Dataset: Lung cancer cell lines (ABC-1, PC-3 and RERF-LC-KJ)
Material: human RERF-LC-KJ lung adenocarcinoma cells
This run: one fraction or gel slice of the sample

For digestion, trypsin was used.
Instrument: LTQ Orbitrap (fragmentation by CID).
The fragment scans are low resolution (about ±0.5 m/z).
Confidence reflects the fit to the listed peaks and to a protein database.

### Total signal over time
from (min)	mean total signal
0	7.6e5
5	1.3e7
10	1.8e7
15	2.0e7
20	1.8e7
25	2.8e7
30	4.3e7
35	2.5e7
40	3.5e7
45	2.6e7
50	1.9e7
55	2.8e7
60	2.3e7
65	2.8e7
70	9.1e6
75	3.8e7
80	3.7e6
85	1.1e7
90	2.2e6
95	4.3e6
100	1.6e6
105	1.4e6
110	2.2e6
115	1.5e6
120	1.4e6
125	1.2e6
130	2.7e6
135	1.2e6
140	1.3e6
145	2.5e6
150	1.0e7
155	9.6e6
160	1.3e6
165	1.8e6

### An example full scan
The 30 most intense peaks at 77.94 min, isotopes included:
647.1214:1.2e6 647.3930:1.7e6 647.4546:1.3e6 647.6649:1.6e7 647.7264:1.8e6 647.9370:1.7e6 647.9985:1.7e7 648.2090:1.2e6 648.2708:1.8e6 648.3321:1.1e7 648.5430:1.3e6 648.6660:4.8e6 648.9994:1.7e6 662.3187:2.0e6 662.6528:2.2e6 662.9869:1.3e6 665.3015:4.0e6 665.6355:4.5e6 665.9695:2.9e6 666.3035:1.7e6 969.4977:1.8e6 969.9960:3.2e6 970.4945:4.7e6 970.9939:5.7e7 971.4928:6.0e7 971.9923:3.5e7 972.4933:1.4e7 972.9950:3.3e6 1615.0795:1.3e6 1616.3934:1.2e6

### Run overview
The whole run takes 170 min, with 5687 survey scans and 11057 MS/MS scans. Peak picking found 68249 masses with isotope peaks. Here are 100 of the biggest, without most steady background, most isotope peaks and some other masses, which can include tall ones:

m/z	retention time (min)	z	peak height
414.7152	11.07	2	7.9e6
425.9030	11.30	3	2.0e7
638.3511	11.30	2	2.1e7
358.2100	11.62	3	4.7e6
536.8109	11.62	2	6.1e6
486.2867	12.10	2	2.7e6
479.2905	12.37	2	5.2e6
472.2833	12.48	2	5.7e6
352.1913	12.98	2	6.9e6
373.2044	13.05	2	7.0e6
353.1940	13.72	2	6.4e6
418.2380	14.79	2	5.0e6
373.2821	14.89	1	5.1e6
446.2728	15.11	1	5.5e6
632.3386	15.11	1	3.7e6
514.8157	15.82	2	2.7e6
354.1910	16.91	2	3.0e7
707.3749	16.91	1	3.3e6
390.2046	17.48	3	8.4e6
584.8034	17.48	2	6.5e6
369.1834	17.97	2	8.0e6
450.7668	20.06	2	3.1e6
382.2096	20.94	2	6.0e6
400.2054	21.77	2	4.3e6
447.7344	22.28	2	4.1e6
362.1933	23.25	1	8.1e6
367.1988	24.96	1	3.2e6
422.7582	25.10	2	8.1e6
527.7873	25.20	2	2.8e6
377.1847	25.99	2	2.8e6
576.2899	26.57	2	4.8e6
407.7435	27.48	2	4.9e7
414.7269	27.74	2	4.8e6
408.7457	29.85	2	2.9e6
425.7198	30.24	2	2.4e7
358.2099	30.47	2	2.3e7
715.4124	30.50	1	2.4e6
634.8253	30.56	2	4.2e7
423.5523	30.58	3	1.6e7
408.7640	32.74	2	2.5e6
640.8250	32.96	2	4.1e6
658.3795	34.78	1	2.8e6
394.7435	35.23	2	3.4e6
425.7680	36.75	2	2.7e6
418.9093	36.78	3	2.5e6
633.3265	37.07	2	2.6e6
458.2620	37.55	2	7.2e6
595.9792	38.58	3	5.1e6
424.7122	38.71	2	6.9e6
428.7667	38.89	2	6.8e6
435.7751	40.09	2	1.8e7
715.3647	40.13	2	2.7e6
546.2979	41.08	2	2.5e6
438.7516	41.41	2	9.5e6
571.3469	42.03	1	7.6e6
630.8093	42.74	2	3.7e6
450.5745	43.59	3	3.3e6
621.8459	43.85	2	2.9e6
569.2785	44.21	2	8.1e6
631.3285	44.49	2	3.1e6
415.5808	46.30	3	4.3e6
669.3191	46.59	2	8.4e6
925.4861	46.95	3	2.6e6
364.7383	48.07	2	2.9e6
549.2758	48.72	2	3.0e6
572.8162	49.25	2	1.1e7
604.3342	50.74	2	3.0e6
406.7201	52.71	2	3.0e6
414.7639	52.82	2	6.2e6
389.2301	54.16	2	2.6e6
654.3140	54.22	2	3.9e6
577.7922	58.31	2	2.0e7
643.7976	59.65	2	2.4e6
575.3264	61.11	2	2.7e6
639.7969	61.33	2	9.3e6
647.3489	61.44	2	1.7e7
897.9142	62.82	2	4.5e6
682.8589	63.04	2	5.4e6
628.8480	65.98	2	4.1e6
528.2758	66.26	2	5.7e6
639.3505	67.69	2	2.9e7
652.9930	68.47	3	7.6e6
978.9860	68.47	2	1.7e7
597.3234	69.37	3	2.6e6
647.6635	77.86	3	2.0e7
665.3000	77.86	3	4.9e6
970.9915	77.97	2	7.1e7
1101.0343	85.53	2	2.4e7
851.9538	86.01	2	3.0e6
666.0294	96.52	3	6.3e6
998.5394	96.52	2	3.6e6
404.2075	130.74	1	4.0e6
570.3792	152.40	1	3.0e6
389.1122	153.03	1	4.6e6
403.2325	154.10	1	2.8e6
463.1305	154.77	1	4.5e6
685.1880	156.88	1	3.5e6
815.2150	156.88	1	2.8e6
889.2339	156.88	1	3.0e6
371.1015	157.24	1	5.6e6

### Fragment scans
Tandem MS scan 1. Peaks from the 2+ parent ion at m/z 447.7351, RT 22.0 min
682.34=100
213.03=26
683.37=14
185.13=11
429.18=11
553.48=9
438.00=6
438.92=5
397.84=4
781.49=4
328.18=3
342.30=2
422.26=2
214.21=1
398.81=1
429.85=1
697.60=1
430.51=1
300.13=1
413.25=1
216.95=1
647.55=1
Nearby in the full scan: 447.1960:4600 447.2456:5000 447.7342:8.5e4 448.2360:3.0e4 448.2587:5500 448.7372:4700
Ranked matches:
1) IVEMSTSK	confident
Source protein: Eukaryotic translation initiation factor 5A-1 (EIF5A, P63241) (or a close relative)
Matched peaks: 185.13 = a2 | 213.03 = b2 | 342.30 = b3 | 553.48 = y5 | 682.34 = y6 | 683.37 = y6 M+1 | 781.49 = y7

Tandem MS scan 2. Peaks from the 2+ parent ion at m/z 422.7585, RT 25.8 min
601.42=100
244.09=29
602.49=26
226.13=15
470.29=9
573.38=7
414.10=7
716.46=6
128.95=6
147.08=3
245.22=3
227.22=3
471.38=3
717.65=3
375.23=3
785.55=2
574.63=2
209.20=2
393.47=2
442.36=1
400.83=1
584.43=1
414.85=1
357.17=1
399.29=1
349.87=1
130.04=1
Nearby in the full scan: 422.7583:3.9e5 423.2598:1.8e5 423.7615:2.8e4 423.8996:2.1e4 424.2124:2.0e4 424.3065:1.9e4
Ranked matches:
1) RVTIMPK	confident
Source protein: Histone H3.3 (H3-3A, P84243) (or a close relative)
Matched peaks: 147.08 = y1 | 226.13 = y2-H2O | 244.09 = y2 | 375.23 = y3 | 470.29 = b4 | 471.38 = b4 M+1 | 573.38 = a5 | 601.42 = b5 | 602.49 = b5 M+1

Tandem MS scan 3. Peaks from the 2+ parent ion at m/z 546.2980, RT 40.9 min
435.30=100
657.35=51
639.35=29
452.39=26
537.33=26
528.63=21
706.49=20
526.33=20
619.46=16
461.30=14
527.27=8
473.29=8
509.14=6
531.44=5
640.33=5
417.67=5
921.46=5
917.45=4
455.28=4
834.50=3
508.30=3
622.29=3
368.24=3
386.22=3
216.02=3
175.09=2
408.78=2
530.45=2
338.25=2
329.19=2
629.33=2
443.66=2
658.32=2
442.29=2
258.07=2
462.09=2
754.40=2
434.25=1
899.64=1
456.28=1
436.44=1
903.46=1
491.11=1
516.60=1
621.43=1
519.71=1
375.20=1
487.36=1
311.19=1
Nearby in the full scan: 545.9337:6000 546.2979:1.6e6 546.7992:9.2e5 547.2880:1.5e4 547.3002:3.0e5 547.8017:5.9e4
Ranked matches:
1) GLSQSALPYR	confident
Source protein: Small ribosomal subunit protein uS15 (RPS13, P62277)
Matched peaks: 175.09 = y1 | 338.25 = y2 | 368.24 = b4-H2O | 386.22 = b4 | 408.78 = y7-H2O++ | 435.30 = y3 | 436.44 = y3 M+1 | 452.39 = y8-H2O++ | 455.28 = b5-H2O | 461.30 = y8++ | 473.29 = b5 | 526.33 = b6-H2O | 530.45 = y4-H2O | 531.44 = y4-NH3 | 537.33 = p-H2O++ | 619.46 = y5 | 639.35 = b7-H2O | 657.35 = b7 | 658.32 = b7 M+1 | 706.49 = y6 | 834.50 = y7 | 917.45 = b9 | 921.46 = y8

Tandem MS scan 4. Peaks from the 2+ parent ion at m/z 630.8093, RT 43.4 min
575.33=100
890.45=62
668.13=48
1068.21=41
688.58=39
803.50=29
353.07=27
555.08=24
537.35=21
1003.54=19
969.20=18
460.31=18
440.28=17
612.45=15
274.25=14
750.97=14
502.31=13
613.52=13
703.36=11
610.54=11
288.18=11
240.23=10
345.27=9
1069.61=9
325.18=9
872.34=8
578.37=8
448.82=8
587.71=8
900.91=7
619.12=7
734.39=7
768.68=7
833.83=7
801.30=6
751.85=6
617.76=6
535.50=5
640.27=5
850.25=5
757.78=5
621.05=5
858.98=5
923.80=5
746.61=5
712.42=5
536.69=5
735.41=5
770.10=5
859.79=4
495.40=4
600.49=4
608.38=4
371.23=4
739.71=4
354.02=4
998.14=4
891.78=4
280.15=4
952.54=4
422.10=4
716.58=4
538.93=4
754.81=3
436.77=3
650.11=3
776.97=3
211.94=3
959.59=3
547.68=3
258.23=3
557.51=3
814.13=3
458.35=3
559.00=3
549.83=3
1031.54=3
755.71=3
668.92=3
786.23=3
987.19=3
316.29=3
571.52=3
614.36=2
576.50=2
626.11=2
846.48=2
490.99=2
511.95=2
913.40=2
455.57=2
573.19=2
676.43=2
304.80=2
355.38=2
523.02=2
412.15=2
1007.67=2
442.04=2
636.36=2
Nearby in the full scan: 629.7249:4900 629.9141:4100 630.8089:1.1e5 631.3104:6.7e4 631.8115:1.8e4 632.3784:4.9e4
Ranked matches:
1) EQISDIDDAVR	confident
Source protein: Activated RNA polymerase II transcriptional coactivator p15 (SUB1, P53999)
Matched peaks: 240.23 = b2-H2O | 258.23 = b2 | 274.25 = y2 | 288.18 = y5++ | 345.27 = y3 | 371.23 = b3 | 440.28 = b4-H2O | 458.35 = b4 | 460.31 = y4 | 502.31 = y9++ | 575.33 = y5 | 576.50 = y5 M+1 | 688.58 = y6 | 803.50 = y7 | 890.45 = y8 | 1003.54 = y9 | 1069.61 = b10-NH3

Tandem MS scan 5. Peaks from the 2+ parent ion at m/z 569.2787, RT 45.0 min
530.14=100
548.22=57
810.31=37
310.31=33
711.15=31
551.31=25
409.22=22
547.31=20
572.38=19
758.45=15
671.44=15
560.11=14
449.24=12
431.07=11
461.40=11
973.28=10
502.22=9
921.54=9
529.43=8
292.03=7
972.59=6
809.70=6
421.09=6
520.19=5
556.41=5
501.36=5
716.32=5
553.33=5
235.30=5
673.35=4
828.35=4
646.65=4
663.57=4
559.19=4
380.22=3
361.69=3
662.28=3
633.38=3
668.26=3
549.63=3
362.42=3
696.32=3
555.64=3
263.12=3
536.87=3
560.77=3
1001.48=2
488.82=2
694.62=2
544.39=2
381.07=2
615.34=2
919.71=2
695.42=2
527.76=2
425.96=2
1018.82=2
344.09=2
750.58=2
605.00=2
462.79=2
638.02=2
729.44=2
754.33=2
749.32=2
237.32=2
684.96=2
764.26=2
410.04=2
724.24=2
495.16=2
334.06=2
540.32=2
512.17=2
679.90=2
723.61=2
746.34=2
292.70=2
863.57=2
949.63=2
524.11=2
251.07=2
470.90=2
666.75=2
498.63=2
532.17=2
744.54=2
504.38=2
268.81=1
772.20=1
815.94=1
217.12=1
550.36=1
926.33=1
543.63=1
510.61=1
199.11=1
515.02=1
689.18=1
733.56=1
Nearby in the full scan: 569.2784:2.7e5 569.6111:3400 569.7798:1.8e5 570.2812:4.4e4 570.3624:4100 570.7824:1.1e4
Ranked matches:
1) ESYSVYVYK	confident
Source protein: Histone H2B type 1-D (H2BC5, P58876) (or a close relative)
Matched peaks: 310.31 = y2 | 380.22 = b3 | 409.22 = y3 | 410.04 = y3 M+1 | 449.24 = b4-H2O | 461.40 = y7++ | 548.22 = b5-H2O | 560.11 = p-H2O++ | 572.38 = y4 | 671.44 = y5 | 758.45 = y6 | 828.35 = b7 | 921.54 = y7

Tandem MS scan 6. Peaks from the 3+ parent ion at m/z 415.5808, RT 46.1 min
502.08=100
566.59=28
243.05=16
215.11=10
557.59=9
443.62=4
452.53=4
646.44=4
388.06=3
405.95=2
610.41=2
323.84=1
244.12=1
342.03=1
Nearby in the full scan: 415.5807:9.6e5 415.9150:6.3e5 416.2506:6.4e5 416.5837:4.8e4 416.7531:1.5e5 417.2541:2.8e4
Ranked matches:
1) IEVEKPFAIAK	confident
Source protein: Peptidyl-prolyl cis-trans isomerase B (PPIB, P23284)
Matched peaks: 215.11 = a2 | 243.05 = b2 | 388.06 = y7++ | 452.53 = y8++ | 502.08 = y9++ | 557.59 = y10-H2O++ or y10-NH3++ | 566.59 = y10++ | 646.44 = y6

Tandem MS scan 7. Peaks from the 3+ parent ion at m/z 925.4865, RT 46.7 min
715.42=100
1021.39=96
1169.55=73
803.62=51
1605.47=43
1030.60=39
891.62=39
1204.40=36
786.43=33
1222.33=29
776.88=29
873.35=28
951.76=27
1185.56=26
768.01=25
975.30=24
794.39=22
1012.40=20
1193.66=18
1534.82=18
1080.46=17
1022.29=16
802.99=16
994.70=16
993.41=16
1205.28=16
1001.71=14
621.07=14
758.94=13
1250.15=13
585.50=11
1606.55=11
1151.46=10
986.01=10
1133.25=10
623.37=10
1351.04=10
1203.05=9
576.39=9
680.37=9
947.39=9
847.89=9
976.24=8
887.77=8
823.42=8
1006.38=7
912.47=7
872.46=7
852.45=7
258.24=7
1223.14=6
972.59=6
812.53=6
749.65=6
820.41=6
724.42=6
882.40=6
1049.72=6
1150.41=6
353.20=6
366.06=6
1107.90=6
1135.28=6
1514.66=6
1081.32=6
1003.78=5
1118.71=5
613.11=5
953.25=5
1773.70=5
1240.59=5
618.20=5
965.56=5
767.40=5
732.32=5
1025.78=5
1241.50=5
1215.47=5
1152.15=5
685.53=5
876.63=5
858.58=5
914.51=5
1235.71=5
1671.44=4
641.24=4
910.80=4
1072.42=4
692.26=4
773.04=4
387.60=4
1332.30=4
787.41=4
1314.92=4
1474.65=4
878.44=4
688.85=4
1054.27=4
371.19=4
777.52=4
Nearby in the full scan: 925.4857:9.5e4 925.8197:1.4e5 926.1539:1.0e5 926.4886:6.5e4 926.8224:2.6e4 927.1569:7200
Ranked matches:
1) LASVPAGGAVAVSAAPGSAAPAAGSAPAAAEEK	confident
Source protein: Large ribosomal subunit protein P2 (RPLP2, P05387)
Matched peaks: 353.20 = b4-H2O | 371.19 = b4 | 576.39 = b14++ or y13-H2O++ | 585.50 = y13++ | 618.20 = y6 | 621.07 = y14++ | 688.85 = b17++ | 715.42 = y7 | 724.42 = b9 | 732.32 = b18++ | 758.94 = b19-H2O++ | 768.01 = b19++ or y18-H2O++ | 776.88 = y18++ | 786.43 = y8 | 787.41 = y8 M+1 | 794.39 = b20-H2O++ | 803.62 = b20++ | 812.53 = y19++ | 823.42 = b10 | 847.89 = y20++ | 873.35 = y9 | 878.44 = b22-H2O++ | 891.62 = y21++ | 951.76 = b24++ | 986.01 = b25-H2O++ | 993.41 = b12 | 1021.39 = b26-H2O++ | 1030.60 = b26++ | 1072.42 = y12 | 1080.46 = b13 | 1081.32 = b13 M+1 | 1118.71 = y27++ | 1151.46 = b14 or y13-H2O | 1169.55 = y13 | 1185.56 = b30++ | 1193.66 = y29-H2O++ | 1203.05 = y29++ | 1240.59 = y14 | 1241.50 = y14 M+1 | 1250.15 = b31++ | 1534.82 = b19 | 1773.70 = b22

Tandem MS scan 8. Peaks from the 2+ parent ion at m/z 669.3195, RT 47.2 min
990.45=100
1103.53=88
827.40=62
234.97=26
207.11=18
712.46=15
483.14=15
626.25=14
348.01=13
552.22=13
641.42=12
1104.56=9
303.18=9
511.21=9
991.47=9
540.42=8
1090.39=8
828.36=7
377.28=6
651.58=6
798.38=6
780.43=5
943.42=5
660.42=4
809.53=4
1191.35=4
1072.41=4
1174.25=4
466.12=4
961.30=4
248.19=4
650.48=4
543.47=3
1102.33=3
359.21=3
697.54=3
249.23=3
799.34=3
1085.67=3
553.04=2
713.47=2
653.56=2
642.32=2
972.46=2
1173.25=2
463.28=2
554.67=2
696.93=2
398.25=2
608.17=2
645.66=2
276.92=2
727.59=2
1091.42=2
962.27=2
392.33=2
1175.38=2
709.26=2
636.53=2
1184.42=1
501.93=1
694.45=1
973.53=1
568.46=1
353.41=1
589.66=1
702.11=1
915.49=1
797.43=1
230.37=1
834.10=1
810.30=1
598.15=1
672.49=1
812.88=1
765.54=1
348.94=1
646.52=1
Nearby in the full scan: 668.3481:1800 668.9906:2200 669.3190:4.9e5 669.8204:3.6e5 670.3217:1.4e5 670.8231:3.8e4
Ranked matches:
1) YALYDATYETK	confident
Source protein: Cofilin-1 (CFL1, P23528) (or a close relative)
Matched peaks: 207.11 = a2 | 234.97 = b2 | 248.19 = y2 | 348.01 = b3 | 359.21 = y3-H2O | 377.28 = y3 | 483.14 = a4 | 511.21 = b4 | 540.42 = y4 | 552.22 = y9++ | 608.17 = b5-H2O | 626.25 = b5 | 641.42 = y5 | 642.32 = y5 M+1 | 660.42 = p-H2O++ | 712.46 = y6 | 713.47 = y6 M+1 | 780.43 = b7-H2O | 798.38 = b7 | 799.34 = b7 M+1 | 827.40 = y7 | 828.36 = y7 M+1 | 943.42 = b8-H2O | 961.30 = b8 | 962.27 = b8 M+1 | 972.46 = y8-H2O | 973.53 = y8-H2O M+1 | 990.45 = y8 | 991.47 = y8 M+1 | 1072.41 = b9-H2O | 1085.67 = y9-H2O | 1090.39 = b9 | 1091.42 = b9 M+1 | 1103.53 = y9 | 1104.56 = y9 M+1 | 1191.35 = b10

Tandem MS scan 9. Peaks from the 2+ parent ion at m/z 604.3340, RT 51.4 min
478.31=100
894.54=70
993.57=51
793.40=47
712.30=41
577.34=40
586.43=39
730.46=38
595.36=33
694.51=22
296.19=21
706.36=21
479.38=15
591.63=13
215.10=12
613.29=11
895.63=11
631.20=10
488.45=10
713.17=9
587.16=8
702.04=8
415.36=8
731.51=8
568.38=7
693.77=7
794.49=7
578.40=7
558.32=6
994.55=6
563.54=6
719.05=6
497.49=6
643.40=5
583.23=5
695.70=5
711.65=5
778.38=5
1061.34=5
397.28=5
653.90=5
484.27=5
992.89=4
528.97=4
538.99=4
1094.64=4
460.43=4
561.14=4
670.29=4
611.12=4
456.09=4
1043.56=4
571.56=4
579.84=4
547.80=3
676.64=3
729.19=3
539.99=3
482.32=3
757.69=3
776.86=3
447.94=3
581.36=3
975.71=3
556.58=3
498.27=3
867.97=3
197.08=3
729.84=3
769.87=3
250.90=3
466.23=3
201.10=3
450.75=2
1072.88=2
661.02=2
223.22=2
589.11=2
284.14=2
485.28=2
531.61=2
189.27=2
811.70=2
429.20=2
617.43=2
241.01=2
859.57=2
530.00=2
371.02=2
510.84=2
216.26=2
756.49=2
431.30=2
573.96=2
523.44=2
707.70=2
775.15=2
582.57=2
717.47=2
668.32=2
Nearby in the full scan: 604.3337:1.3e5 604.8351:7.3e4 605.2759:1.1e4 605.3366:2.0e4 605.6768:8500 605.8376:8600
Ranked matches:
1) ITVTSEVPFSK	confident
Source protein: Large ribosomal subunit protein eL22 (RPL22, P35268)
Matched peaks: 197.08 = b2-H2O | 215.10 = b2 | 296.19 = b3-H2O | 415.36 = b4 | 478.31 = y4 | 479.38 = y4 M+1 | 484.27 = b5-H2O | 488.45 = y9-H2O++ | 577.34 = y5 | 578.40 = y5 M+1 | 595.36 = p-H2O++ | 613.29 = b6-H2O | 706.36 = y6 | 730.46 = b7 | 731.51 = b7 M+1 | 793.40 = y7 | 794.49 = y7 M+1 | 894.54 = y8 | 895.63 = y8 M+1 | 993.57 = y9 | 994.55 = y9 M+1 | 1043.56 = b10-H2O | 1094.64 = y10

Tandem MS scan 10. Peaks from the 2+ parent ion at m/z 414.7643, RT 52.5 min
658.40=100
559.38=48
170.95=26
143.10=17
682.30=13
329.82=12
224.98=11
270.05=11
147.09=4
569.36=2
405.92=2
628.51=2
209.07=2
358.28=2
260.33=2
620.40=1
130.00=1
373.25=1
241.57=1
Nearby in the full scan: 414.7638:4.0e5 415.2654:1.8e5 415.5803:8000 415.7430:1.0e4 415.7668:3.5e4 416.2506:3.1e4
Ranked matches:
1) GLVGEIIK	confident
Source protein: Nucleoside diphosphate kinase A (NME1, P15531) (or a close relative)
Matched peaks: 143.10 = a2 | 147.09 = y1 | 170.95 = b2 | 270.05 = b3 | 329.82 = y6++ | 373.25 = y3 | 559.38 = y5 | 569.36 = b6 | 658.40 = y6 | 682.30 = b7

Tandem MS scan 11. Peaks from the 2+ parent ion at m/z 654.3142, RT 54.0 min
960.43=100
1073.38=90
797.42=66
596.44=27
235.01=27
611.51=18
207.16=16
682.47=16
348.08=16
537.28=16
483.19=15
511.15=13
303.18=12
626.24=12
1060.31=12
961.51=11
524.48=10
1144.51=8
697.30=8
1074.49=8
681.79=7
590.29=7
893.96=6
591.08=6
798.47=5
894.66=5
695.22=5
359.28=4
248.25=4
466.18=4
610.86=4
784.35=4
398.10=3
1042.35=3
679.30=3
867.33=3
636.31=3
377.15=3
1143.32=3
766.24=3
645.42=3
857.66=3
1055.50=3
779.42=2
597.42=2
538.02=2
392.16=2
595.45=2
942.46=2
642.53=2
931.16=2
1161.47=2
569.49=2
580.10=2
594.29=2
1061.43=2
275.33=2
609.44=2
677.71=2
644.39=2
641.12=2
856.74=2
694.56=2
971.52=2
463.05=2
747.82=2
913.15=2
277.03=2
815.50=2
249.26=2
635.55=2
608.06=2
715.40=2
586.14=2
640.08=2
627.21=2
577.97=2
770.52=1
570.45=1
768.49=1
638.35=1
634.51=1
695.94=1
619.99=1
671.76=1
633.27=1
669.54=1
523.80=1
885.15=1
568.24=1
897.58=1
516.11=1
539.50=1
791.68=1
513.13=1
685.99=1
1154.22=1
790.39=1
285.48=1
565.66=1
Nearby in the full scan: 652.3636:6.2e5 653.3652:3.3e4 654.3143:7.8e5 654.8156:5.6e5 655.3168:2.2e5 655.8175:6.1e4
Ranked matches:
1) YALYDASFETK	confident
Source protein: Destrin (DSTN, P60981)
Matched peaks: 207.16 = a2 | 235.01 = b2 | 248.25 = y2 | 348.08 = b3 | 359.28 = y3-H2O | 377.15 = y3 | 483.19 = a4 | 511.15 = b4 | 524.48 = y4 | 537.28 = y9++ | 611.51 = y5 | 626.24 = b5 | 627.21 = b5 M+1 | 645.42 = p-H2O++ | 679.30 = b6-H2O | 682.47 = y6 | 697.30 = b6 | 766.24 = b7-H2O | 779.42 = y7-H2O | 784.35 = b7 | 797.42 = y7 | 798.47 = y7 M+1 | 942.46 = y8-H2O | 960.43 = y8 | 961.51 = y8 M+1 | 1042.35 = b9-H2O | 1055.50 = y9-H2O | 1060.31 = b9 | 1061.43 = b9 M+1 | 1073.38 = y9 | 1074.49 = y9 M+1 | 1143.32 = b10-H2O | 1144.51 = y10 | 1161.47 = b10

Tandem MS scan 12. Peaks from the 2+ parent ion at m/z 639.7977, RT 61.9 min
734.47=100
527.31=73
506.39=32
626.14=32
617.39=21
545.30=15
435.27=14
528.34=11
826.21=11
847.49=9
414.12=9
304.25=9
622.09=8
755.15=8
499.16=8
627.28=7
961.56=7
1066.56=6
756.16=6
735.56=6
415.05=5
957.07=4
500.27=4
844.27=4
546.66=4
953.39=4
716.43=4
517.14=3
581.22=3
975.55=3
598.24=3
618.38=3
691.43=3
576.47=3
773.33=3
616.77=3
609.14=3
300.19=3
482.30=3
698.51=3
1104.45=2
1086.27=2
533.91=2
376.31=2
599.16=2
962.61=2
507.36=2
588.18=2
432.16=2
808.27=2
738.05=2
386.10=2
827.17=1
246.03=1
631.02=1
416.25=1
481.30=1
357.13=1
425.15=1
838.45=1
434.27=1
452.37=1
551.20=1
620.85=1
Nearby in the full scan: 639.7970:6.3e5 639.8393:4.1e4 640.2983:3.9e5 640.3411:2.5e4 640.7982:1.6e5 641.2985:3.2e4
Ranked matches:
1) EGMNIVEAMER	confident
Source protein: Peptidyl-prolyl cis-trans isomerase A (PPIA, P62937)
Matched peaks: 300.19 = b3-H2O | 304.25 = y2 | 414.12 = b4-H2O | 435.27 = y3 | 506.39 = y4 | 507.36 = y4 M+1 | 527.31 = b5-H2O | 528.34 = b5-H2O M+1 | 545.30 = b5 | 617.39 = y5-H2O | 716.43 = y6-H2O | 734.47 = y6 | 735.56 = y6 M+1 | 773.33 = b7 | 847.49 = y7 | 961.56 = y8 | 962.61 = y8 M+1 | 975.55 = b9 | 1104.45 = b10

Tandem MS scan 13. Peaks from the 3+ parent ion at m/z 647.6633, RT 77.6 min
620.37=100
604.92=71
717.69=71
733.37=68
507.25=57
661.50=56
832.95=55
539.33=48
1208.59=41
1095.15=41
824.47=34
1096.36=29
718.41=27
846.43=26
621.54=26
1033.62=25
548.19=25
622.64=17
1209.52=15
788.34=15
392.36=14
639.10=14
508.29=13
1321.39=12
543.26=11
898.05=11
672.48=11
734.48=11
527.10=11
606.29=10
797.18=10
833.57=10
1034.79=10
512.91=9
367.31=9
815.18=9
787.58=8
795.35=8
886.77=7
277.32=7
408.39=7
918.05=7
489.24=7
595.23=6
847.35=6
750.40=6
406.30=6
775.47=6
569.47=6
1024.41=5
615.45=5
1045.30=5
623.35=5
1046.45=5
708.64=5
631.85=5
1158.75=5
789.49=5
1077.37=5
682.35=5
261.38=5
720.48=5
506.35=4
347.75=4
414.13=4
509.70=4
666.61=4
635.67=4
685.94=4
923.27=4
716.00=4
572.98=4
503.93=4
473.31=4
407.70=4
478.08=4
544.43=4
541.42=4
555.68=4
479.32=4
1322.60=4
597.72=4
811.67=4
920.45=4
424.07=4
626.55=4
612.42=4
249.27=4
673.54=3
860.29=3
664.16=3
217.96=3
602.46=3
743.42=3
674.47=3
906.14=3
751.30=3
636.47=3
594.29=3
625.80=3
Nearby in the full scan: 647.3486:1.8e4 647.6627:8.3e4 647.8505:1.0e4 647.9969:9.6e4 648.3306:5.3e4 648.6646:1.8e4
Ranked matches:
1) LYAYEPADTALLLDNMK	confident
Source protein: Anterior gradient protein 2 homolog (AGR2, O95994)
Matched peaks: 367.31 = y6++ | 392.36 = y3 | 489.24 = y4-H2O | 507.25 = y4 | 508.29 = y4 M+1 | 512.91 = b9++ | 539.33 = b10-H2O++ | 548.19 = b10++ | 604.92 = b11++ | 620.37 = y5 | 621.54 = y5 M+1 | 661.50 = b12++ | 716.00 = y13++ | 717.69 = b13++ | 733.37 = y6 | 734.48 = y6 M+1 | 788.34 = y14-H2O++ | 797.18 = y14++ | 846.43 = y7 | 847.35 = y7 M+1 | 898.05 = b16++ | 923.27 = b8 | 1024.41 = b9 | 1208.59 = b11 | 1209.52 = b11 M+1

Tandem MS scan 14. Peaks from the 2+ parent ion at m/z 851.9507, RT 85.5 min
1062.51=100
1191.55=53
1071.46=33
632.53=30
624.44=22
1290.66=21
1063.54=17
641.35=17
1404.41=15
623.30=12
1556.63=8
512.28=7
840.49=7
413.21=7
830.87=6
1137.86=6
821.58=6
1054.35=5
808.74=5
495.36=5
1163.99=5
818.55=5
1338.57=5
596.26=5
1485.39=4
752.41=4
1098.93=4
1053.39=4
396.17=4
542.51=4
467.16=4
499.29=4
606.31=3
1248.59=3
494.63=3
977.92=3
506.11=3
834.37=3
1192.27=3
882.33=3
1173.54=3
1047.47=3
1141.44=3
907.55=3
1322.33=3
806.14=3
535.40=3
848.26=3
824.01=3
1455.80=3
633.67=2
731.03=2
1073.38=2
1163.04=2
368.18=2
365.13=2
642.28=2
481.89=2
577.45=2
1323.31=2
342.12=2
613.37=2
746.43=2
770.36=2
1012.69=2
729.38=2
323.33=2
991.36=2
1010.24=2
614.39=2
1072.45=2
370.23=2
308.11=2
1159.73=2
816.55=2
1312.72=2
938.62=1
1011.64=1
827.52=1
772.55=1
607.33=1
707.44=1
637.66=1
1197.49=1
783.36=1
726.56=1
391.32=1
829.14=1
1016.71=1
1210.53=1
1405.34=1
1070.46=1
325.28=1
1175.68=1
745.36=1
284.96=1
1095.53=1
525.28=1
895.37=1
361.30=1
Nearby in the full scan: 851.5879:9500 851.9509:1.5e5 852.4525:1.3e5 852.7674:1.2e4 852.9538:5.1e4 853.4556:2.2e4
Ranked matches:
1) AAGVNVEPFWPGLFAK	confident
Source protein: Large ribosomal subunit protein P1 (RPLP1, P05386)
Matched peaks: 365.13 = y3 | 396.17 = b5-NH3 | 413.21 = b5 | 495.36 = b6-NH3 | 512.28 = b6 | 535.40 = y5 | 596.26 = y10++ | 623.30 = b7-H2O | 624.44 = b7-NH3 | 632.53 = y6 | 633.67 = y6 M+1 | 641.35 = b7 | 642.28 = b7 M+1 | 752.41 = y13++ | 818.55 = y7 | 1053.39 = b10-H2O | 1054.35 = b10-NH3 | 1062.51 = y9 | 1063.54 = y9 M+1 | 1071.46 = b10 | 1072.45 = b10 M+1 | 1173.54 = y10-H2O | 1191.55 = y10 | 1290.66 = y11 | 1338.57 = b13 | 1404.41 = y12 | 1405.34 = y12 M+1 | 1556.63 = b15

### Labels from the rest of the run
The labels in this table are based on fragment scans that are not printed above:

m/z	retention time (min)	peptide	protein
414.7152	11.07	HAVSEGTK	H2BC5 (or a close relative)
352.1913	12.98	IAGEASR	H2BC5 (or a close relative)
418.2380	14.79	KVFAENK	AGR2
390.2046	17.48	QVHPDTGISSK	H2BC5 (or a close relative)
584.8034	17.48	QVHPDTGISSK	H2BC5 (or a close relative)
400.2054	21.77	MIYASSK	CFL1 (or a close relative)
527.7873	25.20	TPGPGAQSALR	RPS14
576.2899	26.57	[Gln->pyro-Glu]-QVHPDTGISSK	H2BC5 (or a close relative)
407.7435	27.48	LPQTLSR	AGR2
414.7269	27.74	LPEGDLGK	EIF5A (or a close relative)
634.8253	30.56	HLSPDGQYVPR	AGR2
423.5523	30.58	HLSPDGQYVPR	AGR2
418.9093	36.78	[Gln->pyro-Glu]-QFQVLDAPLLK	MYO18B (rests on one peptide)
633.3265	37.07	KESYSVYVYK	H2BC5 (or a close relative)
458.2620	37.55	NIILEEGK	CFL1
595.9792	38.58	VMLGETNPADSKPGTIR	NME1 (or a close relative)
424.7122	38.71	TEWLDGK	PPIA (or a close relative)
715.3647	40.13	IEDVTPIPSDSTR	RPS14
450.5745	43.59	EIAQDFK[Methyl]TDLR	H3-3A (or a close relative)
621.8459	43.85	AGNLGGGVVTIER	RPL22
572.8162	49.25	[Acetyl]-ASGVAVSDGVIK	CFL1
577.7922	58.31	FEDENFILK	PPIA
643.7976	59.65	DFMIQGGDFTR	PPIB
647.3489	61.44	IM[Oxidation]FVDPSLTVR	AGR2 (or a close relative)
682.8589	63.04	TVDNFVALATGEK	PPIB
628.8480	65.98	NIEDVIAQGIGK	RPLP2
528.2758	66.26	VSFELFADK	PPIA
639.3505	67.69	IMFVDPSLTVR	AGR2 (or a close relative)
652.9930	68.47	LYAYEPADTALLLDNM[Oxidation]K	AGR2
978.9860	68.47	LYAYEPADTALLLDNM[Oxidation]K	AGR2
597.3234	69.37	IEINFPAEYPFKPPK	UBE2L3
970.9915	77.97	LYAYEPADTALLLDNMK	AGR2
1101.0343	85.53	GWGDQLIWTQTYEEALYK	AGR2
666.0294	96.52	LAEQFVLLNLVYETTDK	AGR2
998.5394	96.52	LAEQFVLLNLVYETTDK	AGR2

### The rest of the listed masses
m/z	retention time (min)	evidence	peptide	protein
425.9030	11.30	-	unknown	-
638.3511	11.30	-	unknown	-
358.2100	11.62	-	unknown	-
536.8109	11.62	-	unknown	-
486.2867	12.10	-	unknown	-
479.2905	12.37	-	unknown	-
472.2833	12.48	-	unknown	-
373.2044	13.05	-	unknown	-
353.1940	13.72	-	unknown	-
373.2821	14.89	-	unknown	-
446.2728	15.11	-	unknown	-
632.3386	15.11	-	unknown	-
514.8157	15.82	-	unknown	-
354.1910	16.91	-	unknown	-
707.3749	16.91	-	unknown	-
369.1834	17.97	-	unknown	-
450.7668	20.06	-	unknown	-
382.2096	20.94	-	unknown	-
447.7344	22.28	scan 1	IVEMSTSK	EIF5A (or a close relative)
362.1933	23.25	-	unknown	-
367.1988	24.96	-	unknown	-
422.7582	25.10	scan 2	RVTIMPK	H3-3A (or a close relative)
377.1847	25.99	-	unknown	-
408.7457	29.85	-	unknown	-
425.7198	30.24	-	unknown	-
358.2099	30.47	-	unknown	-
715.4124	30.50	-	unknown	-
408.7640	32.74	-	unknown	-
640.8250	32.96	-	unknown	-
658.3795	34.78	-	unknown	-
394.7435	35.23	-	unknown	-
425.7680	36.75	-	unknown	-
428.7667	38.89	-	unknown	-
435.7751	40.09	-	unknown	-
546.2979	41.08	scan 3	GLSQSALPYR	RPS13
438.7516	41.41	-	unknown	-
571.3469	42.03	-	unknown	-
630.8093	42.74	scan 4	EQISDIDDAVR	SUB1
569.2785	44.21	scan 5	ESYSVYVYK	H2BC5 (or a close relative)
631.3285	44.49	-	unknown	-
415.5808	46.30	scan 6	IEVEKPFAIAK	PPIB
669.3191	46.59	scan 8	YALYDATYETK	CFL1 (or a close relative)
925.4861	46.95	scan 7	LASVPAGGAVAVSAAPGSAAPAAGSAPAAAEEK	RPLP2
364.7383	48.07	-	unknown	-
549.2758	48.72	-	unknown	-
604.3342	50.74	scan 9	ITVTSEVPFSK	RPL22
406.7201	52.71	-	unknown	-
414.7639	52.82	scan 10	GLVGEIIK	NME1 (or a close relative)
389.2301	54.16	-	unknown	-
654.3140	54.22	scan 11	YALYDASFETK	DSTN
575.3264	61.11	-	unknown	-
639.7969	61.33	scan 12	EGMNIVEAMER	PPIA
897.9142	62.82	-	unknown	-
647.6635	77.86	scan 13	LYAYEPADTALLLDNMK	AGR2
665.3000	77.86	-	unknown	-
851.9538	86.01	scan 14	AAGVNVEPFWPGLFAK	RPLP1
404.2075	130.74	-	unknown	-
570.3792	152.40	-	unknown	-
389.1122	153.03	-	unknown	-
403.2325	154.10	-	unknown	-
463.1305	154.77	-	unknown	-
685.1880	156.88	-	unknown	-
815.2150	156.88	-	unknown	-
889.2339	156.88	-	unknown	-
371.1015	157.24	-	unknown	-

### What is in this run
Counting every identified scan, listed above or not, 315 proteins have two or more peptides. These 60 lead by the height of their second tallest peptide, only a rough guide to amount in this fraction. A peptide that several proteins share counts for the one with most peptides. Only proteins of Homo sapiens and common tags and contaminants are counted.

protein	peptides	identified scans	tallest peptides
Anterior gradient protein 2 homolog (AGR2, O95994)	29	547	7.1e7 4.9e7 4.2e7
Histone H2B type 1-D (H2BC5, P58876) (or a close relative)	11	79	3.2e7 1.1e7 8.4e6
Peptidyl-prolyl cis-trans isomerase A (PPIA, P62937)	16	102	2.0e7 9.3e6 6.9e6
Cofilin-1 (CFL1, P23528)	16	74	1.1e7 8.4e6 7.2e6
Histone H3.3 (H3-3A, P84243) (or a close relative)	5	50	3.1e7 8.1e6 7.7e6
Nucleoside diphosphate kinase A (NME1, P15531)	13	57	6.6e6 6.2e6 5.1e6
Peptidyl-prolyl cis-trans isomerase B (PPIB, P23284)	11	54	5.4e6 4.3e6 3.8e6
Eukaryotic translation initiation factor 5A-1 (EIF5A, P63241)	12	27	4.8e6 4.1e6 2.2e6
Ubiquitin-conjugating enzyme E2 L3 (UBE2L3, P68036)	6	39	3.5e6 3.2e6 2.6e6
Large ribosomal subunit protein eL22 (RPL22, P35268)	3	12	3.0e6 2.9e6 1.1e5
Small ribosomal subunit protein uS11 (RPS14, P62263)	11	29	2.8e6 2.7e6 1.6e6
Large ribosomal subunit protein P2 (RPLP2, P05387)	8	41	4.1e6 2.6e6 2.1e6
Small ribosomal subunit protein uS15 (RPS13, P62277)	4	7	3.3e6 2.5e6 1.3e6
Activated RNA polymerase II transcriptional coactivator p15 (SUB1, P53999)	8	26	3.7e6 2.1e6 1.9e6
Small ribosomal subunit protein eS25 (RPS25, P62851)	6	17	2.4e6 2.1e6 1.3e6
Small ribosomal subunit protein uS9 (RPS16, P62249)	11	32	2.1e6 2.0e6 1.9e6
ADP-ribosylation factor 1 (ARF1, P84077) (or a close relative)	9	40	2.3e6 1.8e6 1.8e6
Nucleoside diphosphate kinase B (NME2, P22392)	5	17	2.0e6 1.8e6 2.9e5
Small ribosomal subunit protein eS10 (RPS10, P46783)	12	29	1.8e6 1.7e6 8.0e5
Trypsin (P00761, Sus scrofa), a common contaminant	7	23	1.0e7 1.7e6 1.3e6
Small ribosomal subunit protein uS13 (RPS18, P62269)	10	22	1.9e6 1.7e6 1.5e6
Destrin (DSTN, P60981)	12	30	3.9e6 1.6e6 1.0e5
Small ribosomal subunit protein uS17 (RPS11, P62280)	4	6	1.8e6 1.6e6 4.9e5
Histone H2AX (H2AX, P16104)	8	14	4.4e6 1.4e6 7.7e5
Small ribosomal subunit protein eS26 (RPS26, P62854)	3	6	1.4e6 1.4e6 8.8e5
Large ribosomal subunit protein uL5 (RPL11, P62913)	4	10	1.5e6 1.3e6 3.1e5
Myosin regulatory light chain 12A (MYL12A, P19105) (or a close relative)	10	20	1.3e6 1.2e6 9.0e5
Low molecular weight phosphotyrosine protein phosphatase (ACP1, P24666)	5	17	1.7e6 1.2e6 8.3e5
Calmodulin-1 (CALM1, P0DP23)	9	11	1.7e6 1.2e6 4.8e5
Small ribosomal subunit protein uS10 (RPS20, P60866)	3	7	1.6e6 1.2e6 0
Large ribosomal subunit protein eL31 (RPL31, P62899)	7	18	1.8e6 1.0e6 6.4e5
Ubiquitin-conjugating enzyme E2 variant 1 (UBE2V1, Q13404)	9	14	1.8e6 1.0e6 8.6e5
Histone H4 (H4C1, P62805)	7	13	1.7e6 1.0e6 8.4e5
Actin, cytoplasmic 2 (ACTG1, P63261)	10	20	1.4e6 9.3e5 6.1e5
Large ribosomal subunit protein uL11 (RPL12, P30050)	7	23	3.1e6 8.7e5 5.5e5
Large ribosomal subunit protein eL28 (RPL28, P46779)	6	9	1.1e6 8.6e5 7.8e5
Small ribosomal subunit protein eS17 (RPS17, P08708)	7	14	1.2e6 8.5e5 4.3e5
Superoxide dismutase [Cu-Zn] (SOD1, P00441)	4	7	8.8e5 7.6e5 5.4e5
Large ribosomal subunit protein eL34 (RPL34, P49207)	3	4	1.8e6 7.3e5 1.7e5
Large ribosomal subunit protein eL27 (RPL27, P61353)	5	9	1.1e6 6.7e5 4.8e5
Profilin-1 (PFN1, P07737)	6	9	6.7e5 6.3e5 3.8e5
Actin-related protein 2/3 complex subunit 4 (ARPC4, P59998)	7	9	8.7e5 6.2e5 5.8e5
Small ribosomal subunit protein uS12 (RPS23, P62266)	6	8	7.6e5 6.2e5 3.5e5
Small ribosomal subunit protein uS8 (RPS15A, P62244)	4	6	6.2e5 5.9e5 1.6e5
Peroxiredoxin-5, mitochondrial (PRDX5, P30044)	7	15	9.5e5 5.6e5 5.1e5
Prothymosin alpha (PTMA, P06454)	6	10	1.6e6 5.6e5 4.1e5
Large ribosomal subunit protein uL15 (RPL27A, P46776)	5	5	1.5e6 5.5e5 4.3e5
Stathmin (STMN1, P16949)	9	11	7.4e5 5.2e5 4.0e5
High mobility group protein HMG-I/HMG-Y (HMGA1, P17096)	4	7	5.9e5 5.0e5 4.2e5
Translocon-associated protein subunit delta (SSR4, P51571)	6	10	6.9e5 4.7e5 3.0e5
Coatomer subunit zeta-1 (COPZ1, P61923)	5	10	5.8e5 4.6e5 3.5e5
NEDD8-conjugating enzyme Ubc12 (UBE2M, P61081)	7	9	5.4e5 4.5e5 3.7e5
Large ribosomal subunit protein eL32 (RPL32, P62910)	3	5	6.0e5 4.5e5 2.3e5
Small ribosomal subunit protein eS19 (RPS19, P39019)	7	9	5.6e5 4.0e5 3.4e5
Tubulin alpha-1B chain (TUBA1B, P68363) (or a close relative)	8	12	4.5e5 3.9e5 2.0e5
Alpha-enolase (ENO1, P06733)	5	8	7.1e5 3.9e5 7.3e4
OCIA domain-containing protein 2 (OCIAD2, Q56VL3)	7	15	4.8e5 3.8e5 3.6e5
Protein canopy homolog 2 (CNPY2, Q9Y2B0)	7	10	4.1e5 3.8e5 1.4e5
Ubiquitin-conjugating enzyme E2 N (UBE2N, P61088)	6	7	5.5e5 3.8e5 9.5e4
Cytochrome c oxidase subunit 4 isoform 1, mitochondrial (COX4I1, P13073)	6	8	5.6e5 3.7e5 2.4e5